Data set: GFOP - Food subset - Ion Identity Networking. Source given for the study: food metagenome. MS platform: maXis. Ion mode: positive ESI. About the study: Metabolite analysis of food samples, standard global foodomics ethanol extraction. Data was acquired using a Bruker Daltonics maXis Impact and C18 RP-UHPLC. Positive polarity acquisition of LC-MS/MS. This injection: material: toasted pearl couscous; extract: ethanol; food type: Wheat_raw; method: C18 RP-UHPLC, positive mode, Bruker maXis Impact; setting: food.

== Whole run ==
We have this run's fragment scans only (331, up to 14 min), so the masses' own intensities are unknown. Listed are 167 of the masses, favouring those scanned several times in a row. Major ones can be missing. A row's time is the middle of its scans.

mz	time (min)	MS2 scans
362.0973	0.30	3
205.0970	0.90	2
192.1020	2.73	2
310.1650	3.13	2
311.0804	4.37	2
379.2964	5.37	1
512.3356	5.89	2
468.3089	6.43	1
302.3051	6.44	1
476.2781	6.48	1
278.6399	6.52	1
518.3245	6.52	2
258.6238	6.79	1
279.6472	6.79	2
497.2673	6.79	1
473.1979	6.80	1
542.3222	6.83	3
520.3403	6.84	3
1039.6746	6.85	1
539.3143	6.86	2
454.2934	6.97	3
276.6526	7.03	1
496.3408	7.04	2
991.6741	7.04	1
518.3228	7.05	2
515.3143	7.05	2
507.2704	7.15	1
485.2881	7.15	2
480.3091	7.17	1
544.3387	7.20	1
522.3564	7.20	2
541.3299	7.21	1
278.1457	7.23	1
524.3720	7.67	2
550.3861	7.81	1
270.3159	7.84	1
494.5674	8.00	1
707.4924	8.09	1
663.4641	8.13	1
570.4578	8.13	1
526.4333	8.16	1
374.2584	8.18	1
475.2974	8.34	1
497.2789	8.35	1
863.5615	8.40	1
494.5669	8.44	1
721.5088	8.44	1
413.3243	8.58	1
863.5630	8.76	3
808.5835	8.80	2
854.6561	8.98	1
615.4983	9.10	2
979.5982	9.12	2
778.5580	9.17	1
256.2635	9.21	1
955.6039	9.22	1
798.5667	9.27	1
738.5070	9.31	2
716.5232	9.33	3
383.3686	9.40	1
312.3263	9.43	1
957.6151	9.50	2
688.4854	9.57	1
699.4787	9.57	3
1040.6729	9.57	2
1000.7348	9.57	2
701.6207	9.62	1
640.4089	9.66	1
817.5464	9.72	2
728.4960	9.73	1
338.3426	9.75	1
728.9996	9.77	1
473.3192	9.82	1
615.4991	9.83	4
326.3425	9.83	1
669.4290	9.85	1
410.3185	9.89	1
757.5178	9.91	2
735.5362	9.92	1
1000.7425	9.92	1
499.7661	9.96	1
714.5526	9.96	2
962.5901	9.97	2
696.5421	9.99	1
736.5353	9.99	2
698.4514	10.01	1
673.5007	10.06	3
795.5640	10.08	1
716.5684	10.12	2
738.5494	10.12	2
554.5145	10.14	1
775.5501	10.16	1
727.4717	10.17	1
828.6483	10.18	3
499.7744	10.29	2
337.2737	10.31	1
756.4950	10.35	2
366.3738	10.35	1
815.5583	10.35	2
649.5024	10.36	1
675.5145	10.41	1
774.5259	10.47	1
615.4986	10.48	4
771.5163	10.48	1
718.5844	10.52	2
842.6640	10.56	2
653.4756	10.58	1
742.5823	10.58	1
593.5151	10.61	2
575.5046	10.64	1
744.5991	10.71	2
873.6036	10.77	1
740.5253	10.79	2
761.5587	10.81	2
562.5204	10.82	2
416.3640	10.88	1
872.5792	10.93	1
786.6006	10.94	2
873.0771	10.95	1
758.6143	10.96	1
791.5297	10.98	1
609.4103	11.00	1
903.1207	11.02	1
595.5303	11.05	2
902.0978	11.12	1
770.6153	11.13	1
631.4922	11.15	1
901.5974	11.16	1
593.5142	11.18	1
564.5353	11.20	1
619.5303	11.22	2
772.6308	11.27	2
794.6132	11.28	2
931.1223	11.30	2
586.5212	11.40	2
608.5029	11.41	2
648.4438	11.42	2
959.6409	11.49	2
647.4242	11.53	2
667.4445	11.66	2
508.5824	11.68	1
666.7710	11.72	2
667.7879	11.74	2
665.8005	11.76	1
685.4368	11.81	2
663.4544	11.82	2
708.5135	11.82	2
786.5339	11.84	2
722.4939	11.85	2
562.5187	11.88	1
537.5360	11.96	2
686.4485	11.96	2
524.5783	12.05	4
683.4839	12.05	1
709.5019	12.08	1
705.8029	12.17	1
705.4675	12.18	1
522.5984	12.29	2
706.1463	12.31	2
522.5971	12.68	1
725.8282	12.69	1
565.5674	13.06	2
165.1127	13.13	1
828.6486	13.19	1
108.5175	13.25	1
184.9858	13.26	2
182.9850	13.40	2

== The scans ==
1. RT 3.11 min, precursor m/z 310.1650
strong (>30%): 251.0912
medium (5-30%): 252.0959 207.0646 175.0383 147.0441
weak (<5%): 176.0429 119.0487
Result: [M]+ of Sinapine (C16H24NO5); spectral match. COc1cc(C=CC(=O)OCC[N+](C)(C)C)cc(OC)c1O.
Peaks: 119.0487 = C8H7O+; 147.0441 = C9H7O2+ coumaroyl acylium; 207.0646 = C11H11O4+ (*C(=O)C=Cc1cc(OC)c(O)c(OC)c1); 251.0912 = C13H15O5+ (*CCOC(=O)C=Cc1cc(OC)c(O)c(OC)c1)

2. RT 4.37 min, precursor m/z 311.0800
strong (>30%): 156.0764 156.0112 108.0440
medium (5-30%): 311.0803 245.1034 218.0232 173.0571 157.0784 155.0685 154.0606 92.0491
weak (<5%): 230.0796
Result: Likely Sulfadimethoxine, COc1cc(NS(=O)(=O)c2ccc(N)cc2)nc(OC)n1 (C12H14N4O4S, [M+H]+).
Peaks: 92.0491 = C6H6N+ (*c1ccc(N)cc1); 108.0440 = C6H6NO+; 154.0606 = C6H8N3O2+ (*Nc1cc(OC)nc(OC)n1); 156.0112 = C6H6NO2S+ (*S(=O)(=O)c1ccc(N)cc1); 156.0764 = C6H10N3O2+ (*Nc1cc(OC)nc(OC)n1); 218.0232 = C6H8N3O4S+ (*S(=O)(=O)Nc1cc(OC)nc(OC)n1); 245.1034 = C12H13N4O2+; 311.0803 = C12H15N4O4S+ (precursor)
Ranked candidates for C12H14N4O4S [M+H]+: Sulfadimethoxine, COc1cc(NS(=O)(=O)c2ccc(N)cc2)nc(OC)n1 (0.79); sulphamoprine, COc1cc(OC)nc(NS(=O)(=O)c2ccc(N)cc2)n1 (0.09); Sulfadoxine, COc1ncnc(NS(=O)(=O)c2ccc(N)cc2)c1OC (0.05); something else (0.07)

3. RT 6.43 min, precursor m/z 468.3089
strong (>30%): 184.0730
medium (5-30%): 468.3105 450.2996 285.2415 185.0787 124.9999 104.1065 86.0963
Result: Lipid: LPC 14:0 (C22H46NO7P, [M+H]+).
Peaks: 86.0963 = C5H12N+; 104.1065 = C5H14NO+; 124.9999 = C2H6O4P+; 184.0730 = C5H15NO4P+; 285.2415 = C17H33O3+; 468.3105 = C22H47NO7P+ (precursor)

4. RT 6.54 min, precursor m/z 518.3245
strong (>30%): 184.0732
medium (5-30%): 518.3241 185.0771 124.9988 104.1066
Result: Lipid: LPC 18:3 (C26H48NO7P, [M+H]+). Double-bond position and branching are not determined.
Peaks: 104.1066 = C5H14NO+; 124.9988 = C2H6O4P+; 184.0732 = C5H15NO4P+; 518.3241 = C26H49NO7P+ (precursor)

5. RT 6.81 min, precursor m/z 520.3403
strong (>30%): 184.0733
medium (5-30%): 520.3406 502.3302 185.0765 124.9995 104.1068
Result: LPC 18:2, C26H50NO7P, [M+H]+; lysophosphatidylcholine by its class-specific fragments.
Peaks: 104.1068 = C5H14NO+; 124.9995 = C2H6O4P+; 184.0733 = C5H15NO4P+; 502.3302 = C26H49NO6P+; 520.3406 = C26H51NO7P+ (precursor)

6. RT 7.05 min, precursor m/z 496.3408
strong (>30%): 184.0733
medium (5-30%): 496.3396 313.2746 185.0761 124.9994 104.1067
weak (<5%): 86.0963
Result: LPC 16:0, C24H50NO7P, [M+H]+; lysophosphatidylcholine by its class-specific fragments. The spectrum gives chain length, not branching or attachment site.
Peaks: 86.0963 = C5H12N+; 104.1067 = C5H14NO+; 124.9994 = C2H6O4P+; 184.0733 = C5H15NO4P+; 496.3396 = C24H51NO7P+ (precursor)

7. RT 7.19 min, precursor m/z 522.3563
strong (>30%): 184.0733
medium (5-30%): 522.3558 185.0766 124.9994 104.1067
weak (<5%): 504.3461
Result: Fragments are those of a lysophosphatidylcholine. Mass fits LPC 18:1, C26H52NO7P, as [M+H]+.
Peaks: 104.1067 = C5H14NO+; 124.9994 = C2H6O4P+; 184.0733 = C5H15NO4P+; 522.3558 = C26H53NO7P+ (precursor)

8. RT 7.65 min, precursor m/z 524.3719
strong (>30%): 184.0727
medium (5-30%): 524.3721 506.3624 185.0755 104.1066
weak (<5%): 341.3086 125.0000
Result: Level 3: LPC 18:0 | C26H54NO7P | [M+H]+. The spectrum gives chain length, not branching or attachment site.
Peaks: 104.1066 = C5H14NO+; 125.0000 = C2H6O4P+; 184.0727 = C5H15NO4P+; 524.3721 = C26H55NO7P+ (precursor)

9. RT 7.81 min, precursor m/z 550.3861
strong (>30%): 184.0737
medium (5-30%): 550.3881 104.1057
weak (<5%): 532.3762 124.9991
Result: Fragments are those of a lysophosphatidylcholine. Mass fits LPC 20:1, C28H56NO7P, as [M+H]+.
Peaks: 104.1057 = C5H14NO+; 124.9991 = C2H6O4P+; 184.0737 = C5H15NO4P+; 532.3762 = C28H55NO6P+; 550.3881 = C28H57NO7P+ (precursor)

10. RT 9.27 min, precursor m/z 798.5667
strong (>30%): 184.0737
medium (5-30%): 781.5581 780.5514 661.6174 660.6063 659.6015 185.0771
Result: Lipid PC 36:4;O (C44H80NO9P, [M+H]+); chains and positions are not fixed.
Peaks: 184.0737 = C5H15NO4P+; 780.5514 = C44H79NO8P+

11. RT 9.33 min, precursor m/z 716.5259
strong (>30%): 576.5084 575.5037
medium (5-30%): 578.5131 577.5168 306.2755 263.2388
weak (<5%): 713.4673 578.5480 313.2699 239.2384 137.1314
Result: Lipid: PE 34:2 (C39H74NO8P, [M+H]+).
Peaks: 137.1314 = C10H17+; 575.5037 = C37H67O4+; 577.5168 = C37H69O4+; 578.5480 = C37H72NO3+

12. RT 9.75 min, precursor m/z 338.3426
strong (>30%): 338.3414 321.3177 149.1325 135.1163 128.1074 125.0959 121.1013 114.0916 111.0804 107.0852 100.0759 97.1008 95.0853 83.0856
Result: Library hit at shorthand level: FA 22:1 amide | C22H43NO | [M+H]+.
Peaks: 83.0856 = C6H11+; 95.0853 = C7H11+; 97.1008 = C7H13+; 100.0759 = C5H10NO+; 107.0852 = C8H11+; 111.0804 = C7H11O+; 114.0916 = C6H12NO+; 121.1013 = C9H13+; 125.0959 = C8H13O+; 128.1074 = C7H14NO+; 135.1163 = C10H15+; 149.1325 = C11H17+; 338.3414 = C22H44NO+ (precursor)

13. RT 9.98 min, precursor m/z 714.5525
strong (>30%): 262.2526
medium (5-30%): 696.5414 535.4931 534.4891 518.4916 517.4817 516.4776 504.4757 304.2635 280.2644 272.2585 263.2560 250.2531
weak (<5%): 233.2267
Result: Tentatively the lipid HexCer 34:2;O3 (C40H75NO9, [M+H]+).
Peaks: 233.2267 = C17H29+; 250.2531 = C17H32N+; 262.2526 = C18H32N+; 272.2585 = C16H34NO2+; 304.2635 = C20H34NO+; 504.4757 = C33H62NO2+; 516.4776 = C34H62NO2+; 518.4916 = C34H64NO2+; 696.5414 = C40H74NO8+

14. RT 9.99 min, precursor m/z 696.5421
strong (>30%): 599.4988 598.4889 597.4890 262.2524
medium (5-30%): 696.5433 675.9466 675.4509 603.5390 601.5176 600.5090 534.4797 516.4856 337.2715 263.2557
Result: Tentatively the lipid HexCer 34:3;O2 (C40H73NO8, [M+H]+).

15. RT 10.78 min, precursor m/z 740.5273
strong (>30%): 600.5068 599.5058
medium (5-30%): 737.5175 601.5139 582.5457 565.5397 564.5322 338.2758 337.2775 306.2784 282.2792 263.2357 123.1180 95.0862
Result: Lipid: PE 36:4 (C41H74NO8P, [M+H]+).
Peaks: 95.0862 = C7H11+; 263.2357 = C18H31O+; 282.2792 = C18H36NO+; 306.2784 = C20H36NO+; 564.5322 = C36H70NO3+; 582.5457 = C36H72NO4+

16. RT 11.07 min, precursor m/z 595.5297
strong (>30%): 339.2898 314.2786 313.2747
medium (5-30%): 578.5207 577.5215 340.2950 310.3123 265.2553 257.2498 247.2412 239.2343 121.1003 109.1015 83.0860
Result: Lipid DG 16:0_18:1 (C37H70O5, [M+H]+), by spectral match.
Peaks: 109.1015 = C8H13+; 121.1003 = C9H13+; 247.2412 = C18H31+; 339.2898 = C21H39O3+

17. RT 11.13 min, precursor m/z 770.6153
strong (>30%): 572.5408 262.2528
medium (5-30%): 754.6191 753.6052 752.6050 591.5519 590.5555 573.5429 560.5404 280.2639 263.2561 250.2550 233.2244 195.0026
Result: Lipid HexCer 38:2;O3 (C44H83NO9, [M+H]+); chains and positions are not fixed.
Peaks: 262.2528 = C18H32N+; 280.2639 = C18H34NO+; 560.5404 = C37H70NO2+; 572.5408 = C38H70NO2+

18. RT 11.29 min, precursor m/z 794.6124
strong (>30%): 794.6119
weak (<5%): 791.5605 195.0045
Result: Tentatively the lipid HexCer 38:1;O3 (C44H85NO9, [M+Na]+). Another ion of the same compound would help confirm this.

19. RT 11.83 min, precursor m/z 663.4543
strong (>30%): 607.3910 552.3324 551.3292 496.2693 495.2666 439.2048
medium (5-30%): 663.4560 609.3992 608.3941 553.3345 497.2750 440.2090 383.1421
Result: Tris(2,4-di-tert-butylphenyl)phosphate, C42H63O4P, [M+H]+, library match (level 2). SMILES CC(C)(C)c1ccc(OP(=O)(Oc2ccc(C(C)(C)C)cc2C(C)(C)C)Oc2ccc(C(C)(C)C)cc2C(C)(C)C)c(C(C)(C)C)c1.
Peaks: 495.2666 = C30H40O4P+; 551.3292 = C34H48O4P+; 607.3910 = C38H56O4P+; 663.4560 = C42H64O4P+ (precursor)

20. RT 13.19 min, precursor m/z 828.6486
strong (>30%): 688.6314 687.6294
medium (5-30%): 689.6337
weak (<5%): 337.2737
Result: Fragments are those of a phosphatidylethanolamine. Mass fits PE 42:2, C47H90NO8P, as [M+H]+.
Peaks: 337.2737 = C21H37O3+; 687.6294 = C45H83O4+

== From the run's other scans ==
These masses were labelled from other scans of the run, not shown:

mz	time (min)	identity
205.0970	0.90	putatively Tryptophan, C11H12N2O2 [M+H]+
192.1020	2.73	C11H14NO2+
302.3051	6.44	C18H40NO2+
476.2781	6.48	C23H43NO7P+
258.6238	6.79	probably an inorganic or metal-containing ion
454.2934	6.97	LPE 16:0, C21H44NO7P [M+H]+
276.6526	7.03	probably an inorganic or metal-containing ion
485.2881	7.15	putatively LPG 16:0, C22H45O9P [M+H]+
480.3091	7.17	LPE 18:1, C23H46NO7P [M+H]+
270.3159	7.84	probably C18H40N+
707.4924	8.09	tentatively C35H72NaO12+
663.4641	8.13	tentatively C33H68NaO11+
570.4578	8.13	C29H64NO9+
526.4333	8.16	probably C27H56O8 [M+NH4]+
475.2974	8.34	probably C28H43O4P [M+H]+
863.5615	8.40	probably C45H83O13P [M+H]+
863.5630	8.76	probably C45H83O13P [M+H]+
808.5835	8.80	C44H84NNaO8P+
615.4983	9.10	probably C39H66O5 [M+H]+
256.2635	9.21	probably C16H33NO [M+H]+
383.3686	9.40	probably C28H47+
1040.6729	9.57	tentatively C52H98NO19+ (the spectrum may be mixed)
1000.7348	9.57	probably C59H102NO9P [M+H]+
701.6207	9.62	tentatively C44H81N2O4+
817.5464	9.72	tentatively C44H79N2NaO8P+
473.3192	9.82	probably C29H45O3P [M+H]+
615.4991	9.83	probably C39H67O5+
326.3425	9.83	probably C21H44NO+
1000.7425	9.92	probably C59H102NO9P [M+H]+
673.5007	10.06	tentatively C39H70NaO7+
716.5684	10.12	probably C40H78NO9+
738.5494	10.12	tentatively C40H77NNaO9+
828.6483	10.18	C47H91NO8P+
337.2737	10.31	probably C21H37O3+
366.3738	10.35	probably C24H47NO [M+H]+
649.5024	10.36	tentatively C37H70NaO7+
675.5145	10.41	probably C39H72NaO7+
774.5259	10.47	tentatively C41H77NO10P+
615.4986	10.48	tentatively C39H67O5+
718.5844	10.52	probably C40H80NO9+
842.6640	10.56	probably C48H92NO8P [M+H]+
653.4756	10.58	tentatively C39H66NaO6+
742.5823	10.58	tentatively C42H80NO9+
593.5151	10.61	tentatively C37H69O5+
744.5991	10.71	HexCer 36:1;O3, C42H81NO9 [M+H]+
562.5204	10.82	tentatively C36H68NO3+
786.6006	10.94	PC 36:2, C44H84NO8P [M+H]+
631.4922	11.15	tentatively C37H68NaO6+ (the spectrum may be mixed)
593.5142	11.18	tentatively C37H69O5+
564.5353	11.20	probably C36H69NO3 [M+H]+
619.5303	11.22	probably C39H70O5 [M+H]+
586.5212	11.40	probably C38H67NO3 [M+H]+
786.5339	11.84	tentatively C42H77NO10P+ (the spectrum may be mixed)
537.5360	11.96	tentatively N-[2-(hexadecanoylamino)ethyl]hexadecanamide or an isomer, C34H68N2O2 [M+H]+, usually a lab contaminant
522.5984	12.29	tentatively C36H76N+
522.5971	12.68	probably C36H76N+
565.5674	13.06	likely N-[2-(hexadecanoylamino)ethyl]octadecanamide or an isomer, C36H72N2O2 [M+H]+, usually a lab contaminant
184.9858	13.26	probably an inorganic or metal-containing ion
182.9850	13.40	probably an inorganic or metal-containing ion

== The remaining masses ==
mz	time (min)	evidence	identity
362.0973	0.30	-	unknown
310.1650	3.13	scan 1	putatively Sinapine, C16H24NO5 [M]+
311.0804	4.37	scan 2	likely Sulfadimethoxine, C12H14N4O4S [M+H]+, often an added standard
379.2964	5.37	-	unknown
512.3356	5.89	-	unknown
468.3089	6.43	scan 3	LPC 14:0, C22H46NO7P [M+H]+
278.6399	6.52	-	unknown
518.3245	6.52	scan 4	LPC 18:3, C26H48NO7P [M+H]+
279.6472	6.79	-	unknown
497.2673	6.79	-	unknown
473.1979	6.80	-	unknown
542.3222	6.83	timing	probably [M+Na]+ of the molecule that gives 520.3403 (LPC 18:2)
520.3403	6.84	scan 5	LPC 18:2, C26H50NO7P [M+H]+
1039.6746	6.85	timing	probably [2M+H]+ of the molecule that gives 520.3403 (LPC 18:2)
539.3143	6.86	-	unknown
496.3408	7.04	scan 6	LPC 16:0, C24H50NO7P [M+H]+
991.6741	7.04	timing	probably [2M+H]+ of the molecule that gives 496.3408 (LPC 16:0)
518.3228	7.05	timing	probably [M+Na]+ of the molecule that gives 496.3408 (LPC 16:0)
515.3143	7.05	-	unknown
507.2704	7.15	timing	probably [M+Na]+ of the molecule that gives 485.2881 (putatively LPG 16:0)
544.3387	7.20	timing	probably [M+Na]+ of the molecule that gives 522.3564 (LPC 18:1)
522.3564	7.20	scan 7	LPC 18:1, C26H52NO7P [M+H]+
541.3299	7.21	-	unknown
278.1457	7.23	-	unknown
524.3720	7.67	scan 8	LPC 18:0, C26H54NO7P [M+H]+
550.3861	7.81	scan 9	LPC 20:1, C28H56NO7P [M+H]+
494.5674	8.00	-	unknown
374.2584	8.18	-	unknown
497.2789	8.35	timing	probably [M+Na]+ of the molecule that gives 475.2974 (C28H43O4P)
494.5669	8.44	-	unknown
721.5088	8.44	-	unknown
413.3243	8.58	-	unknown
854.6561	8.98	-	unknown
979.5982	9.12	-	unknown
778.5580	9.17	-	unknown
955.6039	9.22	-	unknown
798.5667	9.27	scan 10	PC 36:4;O, C44H80NO9P [M+H]+
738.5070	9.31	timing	probably [M+Na]+ of the molecule that gives 716.5232 (PE 34:2)
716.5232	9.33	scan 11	PE 34:2, C39H74NO8P [M+H]+
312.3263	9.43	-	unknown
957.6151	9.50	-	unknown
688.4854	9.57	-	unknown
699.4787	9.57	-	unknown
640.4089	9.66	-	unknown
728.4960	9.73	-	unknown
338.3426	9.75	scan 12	putatively FA 22:1 amide, C22H43NO [M+H]+, usually a lab contaminant
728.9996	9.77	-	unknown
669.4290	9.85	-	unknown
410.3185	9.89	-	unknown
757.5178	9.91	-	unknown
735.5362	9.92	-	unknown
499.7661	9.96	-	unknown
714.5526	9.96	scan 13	tentatively HexCer 34:2;O3, C40H75NO9 [M+H]+
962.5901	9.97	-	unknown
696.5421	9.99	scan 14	tentatively HexCer 34:3;O2, C40H73NO8 [M+H]+
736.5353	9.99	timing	probably [M+Na]+ of the molecule that gives 714.5526 (tentatively HexCer 34:2;O3)
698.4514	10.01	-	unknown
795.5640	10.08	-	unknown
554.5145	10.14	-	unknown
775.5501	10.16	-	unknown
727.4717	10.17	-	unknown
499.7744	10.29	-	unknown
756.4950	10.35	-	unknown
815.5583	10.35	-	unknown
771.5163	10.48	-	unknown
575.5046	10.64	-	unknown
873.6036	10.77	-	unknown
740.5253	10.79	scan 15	PE 36:4, C41H74NO8P [M+H]+
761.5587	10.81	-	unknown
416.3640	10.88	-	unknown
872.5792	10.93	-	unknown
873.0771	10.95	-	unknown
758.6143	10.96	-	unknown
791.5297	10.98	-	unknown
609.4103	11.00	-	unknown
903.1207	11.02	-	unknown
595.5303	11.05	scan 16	putatively DG 16:0_18:1, C37H70O5 [M+H]+
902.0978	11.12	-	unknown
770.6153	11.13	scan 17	HexCer 38:2;O3, C44H83NO9 [M+H]+
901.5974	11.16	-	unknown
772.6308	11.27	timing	probably [M+H]+ of the molecule that gives 794.6132 (tentatively HexCer 38:1;O3)
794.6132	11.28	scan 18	tentatively HexCer 38:1;O3, C44H85NO9 [M+Na]+
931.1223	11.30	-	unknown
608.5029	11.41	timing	probably [M+Na]+ of the molecule that gives 586.5212 (C38H67NO3)
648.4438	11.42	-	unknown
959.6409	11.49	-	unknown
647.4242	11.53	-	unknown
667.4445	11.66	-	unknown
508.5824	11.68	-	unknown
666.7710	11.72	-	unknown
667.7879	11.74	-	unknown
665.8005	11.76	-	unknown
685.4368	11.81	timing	probably [M+Na]+ of the molecule that gives 663.4544 (putatively Tris(2,4-di-tert-butylphenyl)phosphate), usually a lab contaminant
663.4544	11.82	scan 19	putatively Tris(2,4-di-tert-butylphenyl)phosphate, C42H63O4P [M+H]+, usually a lab contaminant
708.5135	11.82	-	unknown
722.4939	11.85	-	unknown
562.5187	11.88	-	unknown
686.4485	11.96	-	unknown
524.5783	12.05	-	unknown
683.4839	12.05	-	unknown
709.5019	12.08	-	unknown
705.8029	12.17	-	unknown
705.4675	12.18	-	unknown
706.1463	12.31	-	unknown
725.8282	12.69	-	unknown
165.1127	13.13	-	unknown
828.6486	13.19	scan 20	PE 42:2, C47H90NO8P [M+H]+
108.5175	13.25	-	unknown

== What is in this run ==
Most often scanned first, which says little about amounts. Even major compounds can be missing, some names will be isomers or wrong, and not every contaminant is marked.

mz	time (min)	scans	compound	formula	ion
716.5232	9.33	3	PE 34:2	C39H74NO8P	[M+H]+
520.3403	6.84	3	LPC 18:2	C26H50NO7P	[M+H]+
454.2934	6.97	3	LPE 16:0	C21H44NO7P	[M+H]+
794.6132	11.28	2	tentatively HexCer 38:1;O3	C44H85NO9	[M+Na]+
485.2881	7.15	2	putatively LPG 16:0	C22H45O9P	[M+H]+
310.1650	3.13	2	putatively Sinapine	C16H24NO5	[M]+
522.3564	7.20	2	LPC 18:1	C26H52NO7P	[M+H]+
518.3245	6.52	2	LPC 18:3	C26H48NO7P	[M+H]+
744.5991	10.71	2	HexCer 36:1;O3	C42H81NO9	[M+H]+
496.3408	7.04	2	LPC 16:0	C24H50NO7P	[M+H]+
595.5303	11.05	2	putatively DG 16:0_18:1	C37H70O5	[M+H]+
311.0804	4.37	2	likely Sulfadimethoxine, often an added standard	C12H14N4O4S	[M+H]+
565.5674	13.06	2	likely N-[2-(hexadecanoylamino)ethyl]octadecanamide or an isomer, usually a lab contaminant	C36H72N2O2	[M+H]+
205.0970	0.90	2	putatively Tryptophan	C11H12N2O2	[M+H]+
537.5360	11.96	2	tentatively N-[2-(hexadecanoylamino)ethyl]hexadecanamide or an isomer, usually a lab contaminant	C34H68N2O2	[M+H]+
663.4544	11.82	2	putatively Tris(2,4-di-tert-butylphenyl)phosphate, usually a lab contaminant	C42H63O4P	[M+H]+
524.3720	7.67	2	LPC 18:0	C26H54NO7P	[M+H]+
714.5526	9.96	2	tentatively HexCer 34:2;O3	C40H75NO9	[M+H]+
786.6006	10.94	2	PC 36:2	C44H84NO8P	[M+H]+
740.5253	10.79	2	PE 36:4	C41H74NO8P	[M+H]+
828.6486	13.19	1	PE 42:2	C47H90NO8P	[M+H]+
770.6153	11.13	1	HexCer 38:2;O3	C44H83NO9	[M+H]+
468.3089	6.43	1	LPC 14:0	C22H46NO7P	[M+H]+
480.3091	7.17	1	LPE 18:1	C23H46NO7P	[M+H]+
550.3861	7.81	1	LPC 20:1	C28H56NO7P	[M+H]+
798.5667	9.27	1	PC 36:4;O	C44H80NO9P	[M+H]+
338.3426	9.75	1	putatively FA 22:1 amide, usually a lab contaminant	C22H43NO	[M+H]+
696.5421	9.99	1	tentatively HexCer 34:3;O2	C40H73NO8	[M+H]+